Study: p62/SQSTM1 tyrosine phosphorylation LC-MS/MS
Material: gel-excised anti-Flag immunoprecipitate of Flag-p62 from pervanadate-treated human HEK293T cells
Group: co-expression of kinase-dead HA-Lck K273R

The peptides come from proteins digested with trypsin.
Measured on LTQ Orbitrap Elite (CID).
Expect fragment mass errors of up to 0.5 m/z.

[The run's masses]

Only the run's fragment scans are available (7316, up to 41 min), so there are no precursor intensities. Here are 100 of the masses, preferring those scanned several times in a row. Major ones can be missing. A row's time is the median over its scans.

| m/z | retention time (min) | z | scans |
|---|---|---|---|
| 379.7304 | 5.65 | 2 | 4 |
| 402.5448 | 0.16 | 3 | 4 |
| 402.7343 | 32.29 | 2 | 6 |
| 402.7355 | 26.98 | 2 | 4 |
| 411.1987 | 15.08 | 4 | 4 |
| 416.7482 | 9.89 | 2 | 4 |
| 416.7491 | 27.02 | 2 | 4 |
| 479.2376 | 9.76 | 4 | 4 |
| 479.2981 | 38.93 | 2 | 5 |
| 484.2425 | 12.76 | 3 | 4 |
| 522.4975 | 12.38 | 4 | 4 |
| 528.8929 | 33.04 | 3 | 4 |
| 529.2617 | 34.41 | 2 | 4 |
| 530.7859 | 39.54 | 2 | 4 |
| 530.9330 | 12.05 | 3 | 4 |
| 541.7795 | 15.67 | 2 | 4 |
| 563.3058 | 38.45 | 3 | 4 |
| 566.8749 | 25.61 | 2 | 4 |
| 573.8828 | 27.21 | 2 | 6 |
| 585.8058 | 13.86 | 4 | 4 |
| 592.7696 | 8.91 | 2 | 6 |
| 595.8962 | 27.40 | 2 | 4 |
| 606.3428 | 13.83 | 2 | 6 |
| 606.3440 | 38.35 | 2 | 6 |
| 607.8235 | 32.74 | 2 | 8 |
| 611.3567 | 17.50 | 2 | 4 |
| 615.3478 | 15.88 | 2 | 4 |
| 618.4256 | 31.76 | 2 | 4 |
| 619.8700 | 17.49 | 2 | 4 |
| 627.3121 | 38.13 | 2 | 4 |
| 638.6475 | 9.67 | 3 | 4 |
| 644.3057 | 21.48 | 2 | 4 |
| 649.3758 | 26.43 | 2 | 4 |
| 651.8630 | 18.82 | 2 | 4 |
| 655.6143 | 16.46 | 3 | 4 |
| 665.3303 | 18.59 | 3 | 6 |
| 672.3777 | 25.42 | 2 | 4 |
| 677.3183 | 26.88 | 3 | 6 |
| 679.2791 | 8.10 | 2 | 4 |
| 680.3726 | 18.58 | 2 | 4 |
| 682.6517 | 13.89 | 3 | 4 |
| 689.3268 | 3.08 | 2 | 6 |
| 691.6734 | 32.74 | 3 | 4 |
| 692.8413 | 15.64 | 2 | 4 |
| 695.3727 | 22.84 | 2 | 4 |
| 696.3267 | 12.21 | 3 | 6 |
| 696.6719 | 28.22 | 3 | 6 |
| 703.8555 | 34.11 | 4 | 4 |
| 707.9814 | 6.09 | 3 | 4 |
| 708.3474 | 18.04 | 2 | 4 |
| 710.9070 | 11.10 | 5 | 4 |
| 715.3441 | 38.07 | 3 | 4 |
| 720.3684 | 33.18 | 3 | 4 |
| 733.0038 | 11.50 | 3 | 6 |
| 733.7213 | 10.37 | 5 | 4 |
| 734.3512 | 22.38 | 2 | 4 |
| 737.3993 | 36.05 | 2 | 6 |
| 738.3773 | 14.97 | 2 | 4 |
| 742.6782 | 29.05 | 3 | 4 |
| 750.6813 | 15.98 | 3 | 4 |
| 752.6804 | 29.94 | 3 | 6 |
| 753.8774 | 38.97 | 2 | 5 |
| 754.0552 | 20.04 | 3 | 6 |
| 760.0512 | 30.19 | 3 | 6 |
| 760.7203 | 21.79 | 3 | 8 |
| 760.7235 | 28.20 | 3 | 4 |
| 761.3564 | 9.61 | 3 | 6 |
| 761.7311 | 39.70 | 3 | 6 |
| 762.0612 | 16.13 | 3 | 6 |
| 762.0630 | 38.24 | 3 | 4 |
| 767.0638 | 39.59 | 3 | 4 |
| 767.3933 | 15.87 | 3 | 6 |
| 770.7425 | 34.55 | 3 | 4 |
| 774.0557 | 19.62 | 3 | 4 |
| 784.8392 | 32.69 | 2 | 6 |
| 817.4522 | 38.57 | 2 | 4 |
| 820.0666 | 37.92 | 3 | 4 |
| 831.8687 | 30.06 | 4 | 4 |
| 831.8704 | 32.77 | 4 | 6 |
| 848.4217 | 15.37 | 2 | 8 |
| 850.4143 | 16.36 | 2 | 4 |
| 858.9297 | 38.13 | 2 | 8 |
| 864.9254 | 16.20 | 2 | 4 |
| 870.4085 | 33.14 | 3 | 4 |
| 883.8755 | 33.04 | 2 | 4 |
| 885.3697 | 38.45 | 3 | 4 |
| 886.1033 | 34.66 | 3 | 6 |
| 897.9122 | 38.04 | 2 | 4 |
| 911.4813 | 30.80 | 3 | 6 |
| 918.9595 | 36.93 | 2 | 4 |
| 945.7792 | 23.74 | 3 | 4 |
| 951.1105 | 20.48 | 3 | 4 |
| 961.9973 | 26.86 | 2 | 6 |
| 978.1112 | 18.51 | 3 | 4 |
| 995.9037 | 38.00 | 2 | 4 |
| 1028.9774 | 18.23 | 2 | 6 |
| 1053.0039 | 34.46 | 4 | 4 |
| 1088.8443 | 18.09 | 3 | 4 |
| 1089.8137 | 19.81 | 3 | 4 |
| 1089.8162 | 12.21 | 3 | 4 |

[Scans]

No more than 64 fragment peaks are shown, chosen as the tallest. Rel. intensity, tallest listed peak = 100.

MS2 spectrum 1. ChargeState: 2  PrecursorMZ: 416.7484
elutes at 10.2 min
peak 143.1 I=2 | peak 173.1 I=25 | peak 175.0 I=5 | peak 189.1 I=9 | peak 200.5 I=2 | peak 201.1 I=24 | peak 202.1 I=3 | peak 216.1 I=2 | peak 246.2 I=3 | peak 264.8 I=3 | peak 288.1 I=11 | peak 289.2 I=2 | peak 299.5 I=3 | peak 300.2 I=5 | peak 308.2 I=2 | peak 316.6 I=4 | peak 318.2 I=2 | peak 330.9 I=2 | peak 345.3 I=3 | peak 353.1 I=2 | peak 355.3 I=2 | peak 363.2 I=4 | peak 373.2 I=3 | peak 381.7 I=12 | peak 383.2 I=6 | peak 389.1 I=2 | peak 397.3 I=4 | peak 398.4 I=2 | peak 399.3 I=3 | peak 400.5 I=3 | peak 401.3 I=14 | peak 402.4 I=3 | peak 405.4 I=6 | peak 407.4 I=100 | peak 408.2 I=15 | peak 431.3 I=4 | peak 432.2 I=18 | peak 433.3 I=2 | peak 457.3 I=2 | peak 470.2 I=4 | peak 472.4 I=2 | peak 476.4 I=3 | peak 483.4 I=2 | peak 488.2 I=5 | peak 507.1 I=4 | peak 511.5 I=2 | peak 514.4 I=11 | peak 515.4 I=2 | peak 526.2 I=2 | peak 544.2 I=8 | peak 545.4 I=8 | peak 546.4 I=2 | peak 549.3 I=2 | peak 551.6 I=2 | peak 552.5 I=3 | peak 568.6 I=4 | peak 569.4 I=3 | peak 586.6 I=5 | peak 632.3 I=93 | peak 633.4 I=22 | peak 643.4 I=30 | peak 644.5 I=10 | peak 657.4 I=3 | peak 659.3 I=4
Peak labels: y1 +R = 175.0 | y2 +A = 246.2 | y3 +V = 345.3 | y4 +S = 432.2 | y6 +SI = 632.3 | b2 +SI = 201.1 | b3 +S = 288.1 | b4 +I = 401.3 | b5 +S = 488.2 | b4-H2O = 383.2 | b5-H2O = 470.2 | a2 = 173.1 | p-H2O++ = 407.4 | b4 M+1 = 402.4 | y4 M+1 = 433.3 | y6 M+1 = 633.4
Interpretation: SISISVAR
How sure: very high
Alternative assignments: none found
From: Keratin, type II cytoskeletal 1 (KRT1, P04264) (or a close relative), a common contaminant

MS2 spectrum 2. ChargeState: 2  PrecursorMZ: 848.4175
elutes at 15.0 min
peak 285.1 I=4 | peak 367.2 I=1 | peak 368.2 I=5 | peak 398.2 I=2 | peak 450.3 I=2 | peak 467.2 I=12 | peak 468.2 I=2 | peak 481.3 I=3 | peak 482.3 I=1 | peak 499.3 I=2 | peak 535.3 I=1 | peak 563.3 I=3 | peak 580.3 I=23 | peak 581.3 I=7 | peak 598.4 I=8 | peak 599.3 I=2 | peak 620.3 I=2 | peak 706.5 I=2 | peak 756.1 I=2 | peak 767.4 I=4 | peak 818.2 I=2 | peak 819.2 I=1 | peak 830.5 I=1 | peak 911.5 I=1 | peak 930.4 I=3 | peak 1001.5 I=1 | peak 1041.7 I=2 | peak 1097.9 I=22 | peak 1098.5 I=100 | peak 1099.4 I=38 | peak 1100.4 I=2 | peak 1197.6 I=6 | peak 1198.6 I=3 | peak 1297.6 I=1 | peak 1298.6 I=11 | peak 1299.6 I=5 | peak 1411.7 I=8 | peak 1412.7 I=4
Peak labels: y5 = 620.3 | y6 +F = 767.4 | y7 +Y = 930.4 | y9 +PA = 1098.5 | y10 +V = 1197.6 | y11 +T = 1298.6 | y12 +I = 1411.7 | b4 = 398.2 | b5 +T = 499.3 | b6 +V = 598.4 | b5-H2O = 481.3 | b6-H2O = 580.3 | b9-H2O = 911.5 | y9 M+1 = 1099.4 | y10 M+1 = 1198.6 | y11 M+1 = 1299.6 | y12 M+1 = 1412.7
Interpretation: NAVITVPAYFN(+0.98)DSQR
How sure: low
Alternative assignments: NAVITVPAYFNDSQ(+0.98)R [low]
These differ only in where the modification sits.
From: Stress-70 protein, mitochondrial (HSPA9, P38646) (or a close relative)

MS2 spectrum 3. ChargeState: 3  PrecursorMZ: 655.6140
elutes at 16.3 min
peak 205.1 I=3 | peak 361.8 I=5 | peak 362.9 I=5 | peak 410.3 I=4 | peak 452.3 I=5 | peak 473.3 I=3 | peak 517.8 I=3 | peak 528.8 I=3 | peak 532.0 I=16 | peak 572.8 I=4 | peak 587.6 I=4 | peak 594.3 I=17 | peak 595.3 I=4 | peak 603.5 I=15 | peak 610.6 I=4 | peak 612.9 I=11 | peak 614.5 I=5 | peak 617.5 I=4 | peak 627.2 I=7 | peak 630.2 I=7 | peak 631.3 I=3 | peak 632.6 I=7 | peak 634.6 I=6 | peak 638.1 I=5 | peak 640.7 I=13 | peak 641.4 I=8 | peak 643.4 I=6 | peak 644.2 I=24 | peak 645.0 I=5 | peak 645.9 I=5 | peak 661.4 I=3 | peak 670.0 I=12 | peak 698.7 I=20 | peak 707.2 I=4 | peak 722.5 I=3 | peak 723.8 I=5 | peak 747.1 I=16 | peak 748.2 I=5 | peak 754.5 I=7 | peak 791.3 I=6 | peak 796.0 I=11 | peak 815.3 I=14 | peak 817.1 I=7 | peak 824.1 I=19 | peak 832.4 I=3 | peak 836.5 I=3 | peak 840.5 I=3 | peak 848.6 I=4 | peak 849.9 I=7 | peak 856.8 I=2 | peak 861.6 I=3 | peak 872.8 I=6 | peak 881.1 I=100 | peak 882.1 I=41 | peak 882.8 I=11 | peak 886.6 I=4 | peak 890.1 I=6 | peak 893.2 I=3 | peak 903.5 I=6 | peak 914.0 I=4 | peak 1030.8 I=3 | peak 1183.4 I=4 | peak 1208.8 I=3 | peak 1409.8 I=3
Peak labels: y1 +W = 205.1 | y4 +PGN = 473.3 | y6 +GP = 627.2 | y8 +EM(+15.99) = 903.5 | b6++ = 361.8 | b7++ +P = 410.3 | b9++ +GW = 532.0 | b11++ +EM(+15.99) = 670.0 | b12++ +G = 698.7 | b13++ +P = 747.1 | b15++ +PG = 824.1 | b16++ +N = 881.1 | b15-H2O++ or b15-NH3++ = 815.3
Interpretation: HGHFGWPGWEM(+15.99)GPPGNW
How sure: very high
Alternative assignments: none found
From: Sequestosome-1 (SQSTM1, Q13501)

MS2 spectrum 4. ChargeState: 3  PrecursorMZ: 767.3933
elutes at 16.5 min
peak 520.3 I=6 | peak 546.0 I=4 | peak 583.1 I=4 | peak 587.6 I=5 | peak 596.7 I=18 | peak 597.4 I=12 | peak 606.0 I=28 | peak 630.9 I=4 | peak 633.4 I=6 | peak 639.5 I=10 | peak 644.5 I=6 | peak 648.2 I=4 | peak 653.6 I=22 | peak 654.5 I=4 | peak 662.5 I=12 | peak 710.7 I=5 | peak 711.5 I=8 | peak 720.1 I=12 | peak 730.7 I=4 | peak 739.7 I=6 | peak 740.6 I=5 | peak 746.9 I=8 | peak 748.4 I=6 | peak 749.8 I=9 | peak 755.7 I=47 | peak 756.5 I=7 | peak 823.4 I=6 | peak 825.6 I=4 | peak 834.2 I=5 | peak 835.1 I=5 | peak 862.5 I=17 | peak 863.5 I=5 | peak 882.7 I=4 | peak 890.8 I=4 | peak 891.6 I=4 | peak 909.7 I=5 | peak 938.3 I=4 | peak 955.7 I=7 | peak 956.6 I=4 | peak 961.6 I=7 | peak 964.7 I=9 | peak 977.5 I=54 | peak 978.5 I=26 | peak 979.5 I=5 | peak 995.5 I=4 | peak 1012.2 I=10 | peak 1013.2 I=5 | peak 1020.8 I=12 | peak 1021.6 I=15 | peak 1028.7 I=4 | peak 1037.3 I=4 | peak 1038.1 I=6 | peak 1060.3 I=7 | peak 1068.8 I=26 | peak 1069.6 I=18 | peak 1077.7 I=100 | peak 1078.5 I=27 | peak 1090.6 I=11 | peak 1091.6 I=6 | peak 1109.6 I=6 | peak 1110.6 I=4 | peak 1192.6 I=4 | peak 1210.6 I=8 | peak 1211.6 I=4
Peak labels: y4 = 520.3 | y5 +I = 633.4 | y6 +D = 748.4 | y7 +N = 862.5 | y8 +D = 977.5 | y9 +L = 1090.6 | b7 = 823.4 | b8 +N(+0.98) = 938.3 | b9 +G = 995.5 | b10 +N = 1109.6 | b11 +T = 1210.6 | b11++ = 606.0 | b12++ +L = 662.5 | b13++ +D = 720.1 | b17++ = 964.7 | b18++ +L = 1020.8 | b19++ +I = 1077.7 | b18-H2O++ = 1012.2 | b19-H2O++ = 1068.8 | y10++ or b11-H2O++ = 596.7 | y11++ or b12-H2O++ = 653.6 | y7 M+1 = 863.5 | y8 M+1 = 978.5 | b10 M+1 = 1110.6 | b11 M+1 = 1211.6
Interpretation: IITHPNFN(+0.98)GNTLDNDIM(+15.99)LIK
How sure: high
Alternative assignments: none found
From: Trypsin (P00761, Sus scrofa), a common contaminant

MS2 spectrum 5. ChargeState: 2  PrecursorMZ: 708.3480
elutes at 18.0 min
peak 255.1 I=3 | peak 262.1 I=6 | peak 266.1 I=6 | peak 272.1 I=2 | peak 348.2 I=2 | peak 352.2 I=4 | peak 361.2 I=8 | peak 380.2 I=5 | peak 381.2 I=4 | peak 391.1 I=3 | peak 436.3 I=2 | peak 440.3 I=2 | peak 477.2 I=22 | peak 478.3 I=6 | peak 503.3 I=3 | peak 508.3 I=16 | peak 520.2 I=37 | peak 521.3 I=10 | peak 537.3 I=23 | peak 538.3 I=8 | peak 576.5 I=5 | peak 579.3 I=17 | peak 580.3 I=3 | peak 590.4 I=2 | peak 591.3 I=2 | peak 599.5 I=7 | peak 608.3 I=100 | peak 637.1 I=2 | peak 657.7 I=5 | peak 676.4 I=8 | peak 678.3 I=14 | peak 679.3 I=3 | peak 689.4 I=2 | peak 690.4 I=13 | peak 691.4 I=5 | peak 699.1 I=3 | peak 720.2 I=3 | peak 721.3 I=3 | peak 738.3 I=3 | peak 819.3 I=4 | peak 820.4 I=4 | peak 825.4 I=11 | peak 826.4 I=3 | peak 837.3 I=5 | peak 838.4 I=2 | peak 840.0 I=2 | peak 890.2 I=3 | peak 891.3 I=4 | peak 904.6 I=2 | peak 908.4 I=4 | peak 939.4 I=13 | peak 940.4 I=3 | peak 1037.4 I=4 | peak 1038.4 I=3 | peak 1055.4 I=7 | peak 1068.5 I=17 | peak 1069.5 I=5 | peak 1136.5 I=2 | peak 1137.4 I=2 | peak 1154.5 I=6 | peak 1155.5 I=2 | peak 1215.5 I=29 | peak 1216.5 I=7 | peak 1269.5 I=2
Peak labels: y2 +DK = 262.1 | y3 +V = 361.2 | y4 +F = 508.3 | y5 +A = 579.3 | y6 +V = 678.3 | y7 +F = 825.4 | y8 +N = 939.4 | y9 +E = 1068.5 | y10 +M(+15.99) = 1215.5 | y10++ = 608.3 | y11++ +V = 657.7 | b3 +TVM(+15.99) = 348.2 | b4 +E = 477.2 | b6 +NF = 738.3 | b7 +V = 837.3 | b8 +A = 908.4 | b9 +F = 1055.4 | b10 +V = 1154.5 | b11 +D = 1269.5 | b6-H2O = 720.2 | b7-H2O = 819.3 | b7-NH3 = 820.4 | b8-NH3 = 891.3 | b9-H2O = 1037.4 | b10-H2O = 1136.5 | b10-NH3 = 1137.4 | b4 M+1 = 478.3 | y5 M+1 = 580.3 | y6 M+1 = 679.3 | y7 M+1 = 826.4 | b7 M+1 = 838.4 | y8 M+1 = 940.4 | y9 M+1 = 1069.5 | b10 M+1 = 1155.5 | y10 M+1 = 1216.5
Interpretation: TVM(+15.99)ENFVAFVDK
How sure: very high
Alternative assignments: none found
From: Albumin (ALB, P02769, Bos taurus), a common contaminant

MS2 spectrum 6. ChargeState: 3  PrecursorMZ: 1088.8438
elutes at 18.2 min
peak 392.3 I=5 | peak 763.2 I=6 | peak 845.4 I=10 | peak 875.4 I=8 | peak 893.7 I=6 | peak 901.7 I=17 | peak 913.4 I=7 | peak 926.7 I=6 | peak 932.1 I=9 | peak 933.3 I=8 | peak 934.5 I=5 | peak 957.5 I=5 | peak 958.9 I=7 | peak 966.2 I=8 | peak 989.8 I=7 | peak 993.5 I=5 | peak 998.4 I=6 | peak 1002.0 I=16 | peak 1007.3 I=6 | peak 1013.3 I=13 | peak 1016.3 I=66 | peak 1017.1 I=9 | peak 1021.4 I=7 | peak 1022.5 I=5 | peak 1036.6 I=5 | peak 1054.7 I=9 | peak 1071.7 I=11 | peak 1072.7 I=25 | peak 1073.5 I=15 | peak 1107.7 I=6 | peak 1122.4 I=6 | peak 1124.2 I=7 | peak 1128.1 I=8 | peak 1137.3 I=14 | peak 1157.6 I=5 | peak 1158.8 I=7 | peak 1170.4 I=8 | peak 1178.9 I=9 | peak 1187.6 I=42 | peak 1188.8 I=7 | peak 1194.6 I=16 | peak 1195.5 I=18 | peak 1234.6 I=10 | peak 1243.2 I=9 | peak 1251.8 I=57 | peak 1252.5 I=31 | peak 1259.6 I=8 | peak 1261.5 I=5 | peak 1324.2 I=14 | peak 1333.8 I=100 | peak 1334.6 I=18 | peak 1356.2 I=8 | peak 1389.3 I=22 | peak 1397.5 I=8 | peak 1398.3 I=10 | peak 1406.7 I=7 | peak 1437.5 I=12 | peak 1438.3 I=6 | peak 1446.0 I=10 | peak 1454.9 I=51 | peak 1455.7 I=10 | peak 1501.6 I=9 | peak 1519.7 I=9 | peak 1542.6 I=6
Peak labels: y4 = 392.3 | y11 = 1107.7 | y12 +S = 1194.6 | y16++ = 845.4 | y17++ +I = 901.7 | y19++ +TQ = 1016.3 | y20++ +I = 1072.7 | y23++ +ETQ = 1251.8 | y25++ +QY = 1397.5 | y25+++ = 932.1 | b6 = 763.2 | b8 +ET = 993.5 | b10 +QI = 1234.6 | b21++ = 1195.5 | b25++ = 1437.5 | b7-NH3 = 875.4 | b20-H2O++ = 1157.6
Interpretation: DIENQYETQITQIEHEVSSSGQEVQSSAK
How sure: high
Alternative assignments: none found
From: Keratin, type I cytoskeletal 9 (KRT9, P35527) (or a close relative), a common contaminant

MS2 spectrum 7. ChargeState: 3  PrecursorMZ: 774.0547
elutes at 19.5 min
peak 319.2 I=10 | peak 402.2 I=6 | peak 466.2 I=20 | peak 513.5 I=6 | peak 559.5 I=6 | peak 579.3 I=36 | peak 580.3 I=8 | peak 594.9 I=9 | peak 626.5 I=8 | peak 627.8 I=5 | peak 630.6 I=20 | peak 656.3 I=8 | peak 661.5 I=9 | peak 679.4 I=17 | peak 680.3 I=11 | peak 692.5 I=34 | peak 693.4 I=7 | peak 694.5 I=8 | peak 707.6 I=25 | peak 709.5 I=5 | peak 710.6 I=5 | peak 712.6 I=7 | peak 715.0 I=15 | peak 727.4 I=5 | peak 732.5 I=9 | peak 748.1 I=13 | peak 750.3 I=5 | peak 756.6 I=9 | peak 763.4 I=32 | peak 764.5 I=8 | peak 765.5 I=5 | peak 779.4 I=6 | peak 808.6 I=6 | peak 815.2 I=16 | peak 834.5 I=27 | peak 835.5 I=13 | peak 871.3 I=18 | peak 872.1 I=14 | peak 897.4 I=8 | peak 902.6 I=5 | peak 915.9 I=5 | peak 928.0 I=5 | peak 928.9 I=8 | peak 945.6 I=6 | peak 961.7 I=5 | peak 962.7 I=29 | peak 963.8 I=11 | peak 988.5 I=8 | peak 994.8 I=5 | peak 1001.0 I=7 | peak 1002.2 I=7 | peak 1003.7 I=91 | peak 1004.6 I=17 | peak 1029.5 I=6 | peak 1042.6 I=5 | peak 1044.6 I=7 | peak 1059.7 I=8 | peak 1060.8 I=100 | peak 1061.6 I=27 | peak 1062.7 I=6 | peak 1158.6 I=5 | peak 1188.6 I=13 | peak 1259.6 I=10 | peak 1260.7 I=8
Peak labels: y3 +GDK = 319.2 | y4 +M(+15.99) = 466.2 | y5 +L = 579.3 | y6 +I = 692.5 | y7 +A = 763.4 | y8 +A = 834.5 | y10 +VQ = 1061.6 | y14++ = 712.6 | y15++ +A = 748.1 | y20++ = 1003.7 | y21++ +N = 1060.8 | b6 = 656.3 | b7 +A = 727.4 | b12 = 1188.6 | b12++ = 594.9 | b13 +A = 1259.6 | b16++ +VQA = 779.4 | b17++ +A = 815.2 | b18++ +I = 871.3 | b19++ +L = 928.0 | y9-NH3 = 945.6 | y10-NH3 = 1044.6 | b10-H2O = 1042.6 | b13++ or y13++ = 630.6 | y5 M+1 = 580.3 | y6 M+1 = 693.4 | y7 M+1 = 764.5 | y8 M+1 = 835.5 | y10 M+1 = 1062.7
Interpretation: SINPDEAVAYGAAVQAAILM(+15.99)GDK
How sure: very high
Alternative assignments: none found
From: Heat shock 70 kDa protein 1A (HSPA1A, P0DMV8) (or a close relative)

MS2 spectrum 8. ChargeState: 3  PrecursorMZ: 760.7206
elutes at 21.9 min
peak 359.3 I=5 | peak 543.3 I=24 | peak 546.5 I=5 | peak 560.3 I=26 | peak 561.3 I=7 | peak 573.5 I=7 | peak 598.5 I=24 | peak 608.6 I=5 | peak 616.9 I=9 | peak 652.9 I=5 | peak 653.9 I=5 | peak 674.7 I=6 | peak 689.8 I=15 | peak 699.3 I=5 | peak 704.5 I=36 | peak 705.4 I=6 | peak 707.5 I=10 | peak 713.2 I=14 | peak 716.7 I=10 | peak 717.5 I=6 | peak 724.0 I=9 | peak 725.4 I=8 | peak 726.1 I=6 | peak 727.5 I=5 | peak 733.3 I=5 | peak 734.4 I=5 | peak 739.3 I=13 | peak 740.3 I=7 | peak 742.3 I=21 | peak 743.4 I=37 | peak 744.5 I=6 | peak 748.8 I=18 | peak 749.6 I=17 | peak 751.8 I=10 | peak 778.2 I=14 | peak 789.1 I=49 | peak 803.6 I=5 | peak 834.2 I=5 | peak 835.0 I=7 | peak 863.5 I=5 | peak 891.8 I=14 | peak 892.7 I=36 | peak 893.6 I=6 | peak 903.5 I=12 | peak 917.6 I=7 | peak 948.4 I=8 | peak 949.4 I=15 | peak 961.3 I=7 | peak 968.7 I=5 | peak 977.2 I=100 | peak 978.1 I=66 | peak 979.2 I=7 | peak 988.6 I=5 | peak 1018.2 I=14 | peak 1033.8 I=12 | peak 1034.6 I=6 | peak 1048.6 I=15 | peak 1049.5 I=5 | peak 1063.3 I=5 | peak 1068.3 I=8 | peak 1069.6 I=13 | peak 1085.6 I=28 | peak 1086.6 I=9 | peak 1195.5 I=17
Peak labels: y3 +IAR = 359.3 | y5 +DV = 573.5 | y6 +M = 704.5 | y7 +V = 803.6 | y9 +AN = 988.6 | y10 +P = 1085.6 | y11++ +F = 616.9 | b7 = 863.5 | b9 +AN = 1048.6 | b10 +F = 1195.5 | b10++ = 598.5 | b13++ +PAN = 739.3 | b14++ +V = 789.1 | b18++ = 1018.2 | y17-H2O++ = 977.2 | y18-H2O++ = 1033.8 | y10++ or a5 = 543.3 | y6 M+1 = 705.4 | b9 M+1 = 1049.5 | y10 M+1 = 1086.6
Interpretation: PVLNFYEANFPANVMDVIAR
How sure: very high
Alternative assignments: none found
From: Probable ATP-dependent RNA helicase DDX5 (DDX5, P17844)

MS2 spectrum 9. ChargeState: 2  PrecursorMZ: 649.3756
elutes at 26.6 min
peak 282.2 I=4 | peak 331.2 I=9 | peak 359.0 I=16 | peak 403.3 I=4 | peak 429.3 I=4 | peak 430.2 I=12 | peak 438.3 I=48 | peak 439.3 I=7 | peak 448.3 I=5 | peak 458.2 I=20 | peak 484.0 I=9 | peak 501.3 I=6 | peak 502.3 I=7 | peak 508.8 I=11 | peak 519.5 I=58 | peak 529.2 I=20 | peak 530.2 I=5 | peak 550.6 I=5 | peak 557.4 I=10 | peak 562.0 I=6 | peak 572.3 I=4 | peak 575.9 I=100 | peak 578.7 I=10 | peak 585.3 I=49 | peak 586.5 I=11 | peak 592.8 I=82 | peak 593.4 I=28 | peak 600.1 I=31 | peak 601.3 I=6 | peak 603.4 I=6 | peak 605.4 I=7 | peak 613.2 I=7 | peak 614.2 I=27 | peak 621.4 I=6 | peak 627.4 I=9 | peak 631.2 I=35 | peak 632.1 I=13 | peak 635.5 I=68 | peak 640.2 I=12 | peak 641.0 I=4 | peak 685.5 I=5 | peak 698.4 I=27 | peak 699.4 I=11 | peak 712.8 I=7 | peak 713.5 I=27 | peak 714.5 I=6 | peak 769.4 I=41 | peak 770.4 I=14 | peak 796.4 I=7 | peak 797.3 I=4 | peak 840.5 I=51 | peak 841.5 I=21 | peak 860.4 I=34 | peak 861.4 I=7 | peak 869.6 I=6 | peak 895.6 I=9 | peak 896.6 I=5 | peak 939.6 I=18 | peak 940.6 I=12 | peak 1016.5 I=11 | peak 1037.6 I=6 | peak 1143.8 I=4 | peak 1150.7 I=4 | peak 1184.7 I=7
Peak labels: y3 +ALR = 359.0 | y4 +V = 458.2 | y6 +VR = 713.5 | y7 +R = 869.6 | b5 = 429.3 | b6 +R = 585.3 | b8 +VR = 840.5 | b9 +V = 939.6 | b4-H2O = 282.2 | a6 = 557.4 | p-H2O++ = 640.2 | b6 M+1 = 586.5 | y6 M+1 = 714.5 | b8 M+1 = 841.5 | b9 M+1 = 940.6
Interpretation: GNGAERVRVALR
How sure: moderate
Alternative assignments: LLKFPLGPC(+57.02)PR [very low]
More than one sequence is compatible with the scan.
From: Histone-lysine N-methyltransferase 2B (KMT2B, Q9UMN6), if the peptide is right

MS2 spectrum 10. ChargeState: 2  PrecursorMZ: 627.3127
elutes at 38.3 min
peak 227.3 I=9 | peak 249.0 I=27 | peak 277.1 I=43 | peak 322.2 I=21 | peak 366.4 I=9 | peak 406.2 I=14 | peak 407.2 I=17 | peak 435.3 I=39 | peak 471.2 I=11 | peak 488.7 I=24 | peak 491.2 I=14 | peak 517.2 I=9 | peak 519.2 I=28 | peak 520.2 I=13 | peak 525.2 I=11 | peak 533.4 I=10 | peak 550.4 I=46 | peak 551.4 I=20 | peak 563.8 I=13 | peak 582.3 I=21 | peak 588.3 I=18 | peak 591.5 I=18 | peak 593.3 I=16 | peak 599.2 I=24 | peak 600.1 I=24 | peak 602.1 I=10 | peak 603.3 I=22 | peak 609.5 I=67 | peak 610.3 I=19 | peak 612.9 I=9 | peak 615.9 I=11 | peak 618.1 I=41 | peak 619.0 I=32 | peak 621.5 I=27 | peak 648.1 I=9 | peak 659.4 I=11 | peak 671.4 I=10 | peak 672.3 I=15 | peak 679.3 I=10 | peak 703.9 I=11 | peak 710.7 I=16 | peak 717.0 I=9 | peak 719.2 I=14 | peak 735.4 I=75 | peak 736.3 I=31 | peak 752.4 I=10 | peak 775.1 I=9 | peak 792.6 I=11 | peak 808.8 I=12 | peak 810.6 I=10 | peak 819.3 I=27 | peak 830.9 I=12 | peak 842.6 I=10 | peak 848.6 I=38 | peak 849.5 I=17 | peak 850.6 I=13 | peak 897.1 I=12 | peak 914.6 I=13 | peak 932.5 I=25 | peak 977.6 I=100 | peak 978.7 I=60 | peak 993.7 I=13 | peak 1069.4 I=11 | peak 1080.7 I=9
Peak labels: y2 +FR = 322.2 | y3 +L = 435.3 | y4 +D = 550.4 | y5 +A = 621.5 | y6 +N = 735.4 | y7 +L = 848.6 | y8 +E = 977.6 | b2 +FE = 277.1 | b3 +E = 406.2 | b4 +L = 519.2 | b7 +NAD = 819.3 | b8 +L = 932.5 | a4 = 491.2 | p-H2O++ = 618.1 | y4 M+1 = 551.4 | y6 M+1 = 736.3 | y7 M+1 = 849.5 | y8 M+1 = 978.7
Interpretation: FEELNADLFR
How sure: very high
Alternative assignments: none found
From: Heat shock cognate 71 kDa protein (HSPA8, P11142) (or a close relative)

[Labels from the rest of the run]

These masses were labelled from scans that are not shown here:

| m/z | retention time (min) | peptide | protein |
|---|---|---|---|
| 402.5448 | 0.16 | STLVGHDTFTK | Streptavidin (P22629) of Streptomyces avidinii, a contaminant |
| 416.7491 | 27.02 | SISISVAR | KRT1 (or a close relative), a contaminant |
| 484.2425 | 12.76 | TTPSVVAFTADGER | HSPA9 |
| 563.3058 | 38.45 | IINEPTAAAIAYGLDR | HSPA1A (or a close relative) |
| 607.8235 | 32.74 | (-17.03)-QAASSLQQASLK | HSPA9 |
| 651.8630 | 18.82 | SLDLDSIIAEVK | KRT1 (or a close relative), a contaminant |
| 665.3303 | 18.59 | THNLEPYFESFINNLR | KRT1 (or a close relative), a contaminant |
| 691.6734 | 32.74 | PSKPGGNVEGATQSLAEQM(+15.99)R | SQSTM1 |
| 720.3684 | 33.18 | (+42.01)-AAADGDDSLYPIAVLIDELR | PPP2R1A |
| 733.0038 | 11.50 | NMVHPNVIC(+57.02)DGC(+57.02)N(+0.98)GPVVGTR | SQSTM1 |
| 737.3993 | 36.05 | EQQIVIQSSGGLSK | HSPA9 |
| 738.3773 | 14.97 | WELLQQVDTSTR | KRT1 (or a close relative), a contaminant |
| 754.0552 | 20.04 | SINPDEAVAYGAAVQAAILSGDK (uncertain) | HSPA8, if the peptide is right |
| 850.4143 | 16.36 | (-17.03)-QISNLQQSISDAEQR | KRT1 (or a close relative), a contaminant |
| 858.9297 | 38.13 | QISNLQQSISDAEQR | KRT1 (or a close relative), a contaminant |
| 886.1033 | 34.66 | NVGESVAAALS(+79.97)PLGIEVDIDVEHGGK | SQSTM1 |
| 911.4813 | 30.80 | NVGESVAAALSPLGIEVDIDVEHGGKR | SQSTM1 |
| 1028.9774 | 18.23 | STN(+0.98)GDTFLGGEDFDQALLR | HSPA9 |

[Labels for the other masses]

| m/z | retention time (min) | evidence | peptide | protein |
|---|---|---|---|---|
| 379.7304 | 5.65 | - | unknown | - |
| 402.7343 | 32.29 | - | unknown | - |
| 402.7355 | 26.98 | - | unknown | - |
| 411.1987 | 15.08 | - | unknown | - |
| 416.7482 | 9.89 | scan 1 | SISISVAR | KRT1 (or a close relative), a contaminant |
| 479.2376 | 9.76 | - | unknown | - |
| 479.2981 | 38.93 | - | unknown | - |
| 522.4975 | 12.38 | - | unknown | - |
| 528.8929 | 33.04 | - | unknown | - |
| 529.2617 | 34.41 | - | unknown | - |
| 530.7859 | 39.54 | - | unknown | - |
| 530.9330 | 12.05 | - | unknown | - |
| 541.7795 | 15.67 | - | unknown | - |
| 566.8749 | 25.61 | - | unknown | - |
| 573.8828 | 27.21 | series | probably a PEG-type polymer or detergent, in a series with steps of C2H4O | - |
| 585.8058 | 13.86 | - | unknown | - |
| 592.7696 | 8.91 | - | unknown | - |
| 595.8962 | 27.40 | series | probably a PEG-type polymer or detergent, in a series with steps of C2H4O | - |
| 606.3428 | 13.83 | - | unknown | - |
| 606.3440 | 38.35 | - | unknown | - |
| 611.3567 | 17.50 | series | probably a PEG-type polymer or detergent, in a series with steps of C2H4O | - |
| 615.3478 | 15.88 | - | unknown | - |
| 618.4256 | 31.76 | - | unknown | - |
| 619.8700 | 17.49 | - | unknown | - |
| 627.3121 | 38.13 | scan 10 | FEELNADLFR | HSPA8 (or a close relative) |
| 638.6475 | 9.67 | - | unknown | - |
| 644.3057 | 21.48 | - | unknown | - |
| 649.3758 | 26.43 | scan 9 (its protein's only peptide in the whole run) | GNGAERVRVALR (uncertain) | KMT2B, if the peptide is right (rests on one peptide) |
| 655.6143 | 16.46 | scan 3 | HGHFGWPGWEM(+15.99)GPPGNW | SQSTM1 |
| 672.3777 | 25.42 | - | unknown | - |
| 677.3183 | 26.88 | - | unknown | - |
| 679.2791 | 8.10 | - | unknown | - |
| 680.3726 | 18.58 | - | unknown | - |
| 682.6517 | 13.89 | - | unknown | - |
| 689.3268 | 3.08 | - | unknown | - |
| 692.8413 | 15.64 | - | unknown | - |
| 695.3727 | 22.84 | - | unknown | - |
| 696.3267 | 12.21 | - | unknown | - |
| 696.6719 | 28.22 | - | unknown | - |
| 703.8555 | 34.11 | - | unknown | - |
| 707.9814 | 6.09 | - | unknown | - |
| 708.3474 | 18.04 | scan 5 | TVM(+15.99)ENFVAFVDK | ALB of Bos taurus, a contaminant |
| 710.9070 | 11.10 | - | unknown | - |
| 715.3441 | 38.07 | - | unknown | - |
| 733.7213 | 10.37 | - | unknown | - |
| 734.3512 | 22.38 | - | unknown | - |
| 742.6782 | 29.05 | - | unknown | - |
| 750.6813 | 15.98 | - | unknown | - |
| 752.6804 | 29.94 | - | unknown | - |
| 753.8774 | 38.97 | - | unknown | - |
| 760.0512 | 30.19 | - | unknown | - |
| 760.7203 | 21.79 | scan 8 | PVLNFYEANFPANVMDVIAR | DDX5 |
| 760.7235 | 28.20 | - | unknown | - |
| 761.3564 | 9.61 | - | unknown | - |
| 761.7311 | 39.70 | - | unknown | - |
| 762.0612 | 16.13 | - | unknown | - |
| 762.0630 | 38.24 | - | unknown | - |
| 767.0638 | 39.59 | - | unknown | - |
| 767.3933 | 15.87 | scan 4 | IITHPNFN(+0.98)GNTLDNDIM(+15.99)LIK | Trypsin (P00761) of Sus scrofa, a contaminant |
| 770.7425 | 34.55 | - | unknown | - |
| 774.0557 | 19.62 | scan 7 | SINPDEAVAYGAAVQAAILM(+15.99)GDK | HSPA1A (or a close relative) |
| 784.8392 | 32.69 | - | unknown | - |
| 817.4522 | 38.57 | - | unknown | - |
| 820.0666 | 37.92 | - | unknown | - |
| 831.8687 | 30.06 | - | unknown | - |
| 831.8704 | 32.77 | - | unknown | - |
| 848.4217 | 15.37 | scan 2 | NAVITVPAYFN(+0.98)DSQR (site uncertain) | HSPA9 (or a close relative) |
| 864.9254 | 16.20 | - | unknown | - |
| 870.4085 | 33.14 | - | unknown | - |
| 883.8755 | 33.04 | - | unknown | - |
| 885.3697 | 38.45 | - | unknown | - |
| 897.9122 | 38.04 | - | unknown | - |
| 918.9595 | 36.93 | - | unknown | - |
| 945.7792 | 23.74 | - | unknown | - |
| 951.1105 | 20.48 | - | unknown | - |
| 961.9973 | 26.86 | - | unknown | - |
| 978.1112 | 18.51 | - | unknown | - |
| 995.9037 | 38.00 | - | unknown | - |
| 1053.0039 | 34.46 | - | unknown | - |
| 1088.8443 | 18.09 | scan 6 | DIENQYETQITQIEHEVSSSGQEVQSSAK | KRT9 (or a close relative), a contaminant |
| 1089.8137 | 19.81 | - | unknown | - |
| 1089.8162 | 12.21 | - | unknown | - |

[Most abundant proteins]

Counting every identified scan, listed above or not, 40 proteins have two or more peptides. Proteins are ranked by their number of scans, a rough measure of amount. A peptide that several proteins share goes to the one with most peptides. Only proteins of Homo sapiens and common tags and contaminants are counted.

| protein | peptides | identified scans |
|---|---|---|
| Sequestosome-1 (SQSTM1, Q13501) | 50 | 378 |
| Stress-70 protein, mitochondrial (HSPA9, P38646) | 29 | 263 |
| Albumin (ALB, P02769, Bos taurus), a common contaminant | 37 | 201 |
| Keratin, type II cytoskeletal 1 (KRT1, P04264), a common contaminant | 31 | 173 |
| Heat shock 70 kDa protein 1A (HSPA1A, P0DMV8) | 20 | 82 |
| Heat shock cognate 71 kDa protein (HSPA8, P11142) | 24 | 76 |
| Trypsin (P00761, Sus scrofa), a common contaminant | 6 | 61 |
| Keratin, type II cytoskeletal 2 epidermal (KRT2, P35908), a common contaminant | 23 | 58 |
| Keratin, type I cytoskeletal 9 (KRT9, P35527), a common contaminant | 20 | 54 |
| Keratin, type I cytoskeletal 10 (KRT10, P13645), a common contaminant | 19 | 36 |
| Streptavidin (P22629, Streptomyces avidinii), a common contaminant | 6 | 34 |
| Dolichyl-diphosphooligosaccharide--protein glycosyltransferase subunit 1 (RPN1, P04843) | 13 | 20 |
| ATPase family AAA domain-containing protein 3A (ATAD3A, Q9NVI7) | 9 | 15 |
| Serine/threonine-protein phosphatase 2A 65 kDa regulatory subunit A alpha isoform (PPP2R1A, P30153) | 5 | 13 |
| Probable ATP-dependent RNA helicase DDX5 (DDX5, P17844) | 9 | 12 |
| X-ray repair cross-complementing protein 6 (XRCC6, P12956) | 7 | 11 |
| Insulin-like growth factor 2 mRNA-binding protein 1 (IGF2BP1, Q9NZI8) | 7 | 11 |
| ATP-binding cassette sub-family E member 1 (ABCE1, P61221) | 6 | 8 |
| Myosin-9 (MYH9, P35579) | 5 | 8 |
| Albumin (ALB, P02768) | 2 | 8 |
| Apoptosis-inducing factor 1, mitochondrial (AIFM1, O95831) | 6 | 7 |
| Heterogeneous nuclear ribonucleoprotein M (HNRNPM, P52272) | 6 | 7 |
| T-complex protein 1 subunit gamma (CCT3, P49368) | 4 | 7 |
| Kelch-like protein 22 (KLHL22, Q53GT1) | 5 | 6 |
| Nucleolar protein 58 (NOP58, Q9Y2X3) | 2 | 6 |
| Coronin-1C (CORO1C, Q9ULV4) | 3 | 5 |
| Heterogeneous nuclear ribonucleoprotein K (HNRNPK, P61978) | 3 | 4 |
| Alpha-S1-casein (CSN1S1, P02662, Bos taurus), a common contaminant | 3 | 4 |
| T-complex protein 1 subunit epsilon (CCT5, P48643) | 2 | 4 |
| KH domain-containing, RNA-binding, signal transduction-associated protein 1 (KHDRBS1, Q07666) | 2 | 4 |
| Myosin-10 (MYH10, P35580) | 2 | 4 |
| Electrogenic aspartate/glutamate antiporter SLC25A13, mitochondrial (SLC25A13, Q9UJS0) | 3 | 3 |
| Heterogeneous nuclear ribonucleoprotein Q (SYNCRIP, O60506) | 2 | 3 |
| Keratin, type II cytoskeletal 6A (KRT6A, P02538) (or a close relative), a common contaminant | 2 | 3 |
| ATP-binding cassette sub-family D member 3 (ABCD3, P28288) | 2 | 3 |
| Copine-1 (CPNE1, Q99829) | 2 | 3 |
| Succinate dehydrogenase [ubiquinone] flavoprotein subunit, mitochondrial (SDHA, P31040) | 2 | 3 |
| Dolichyl-diphosphooligosaccharide--protein glycosyltransferase subunit 2 (RPN2, P04844) | 2 | 3 |
| Heterogeneous nuclear ribonucleoprotein R (HNRNPR, O43390) | 2 | 2 |
| ATPase family AAA domain-containing protein 3B (ATAD3B, Q5T9A4) | 2 | 2 |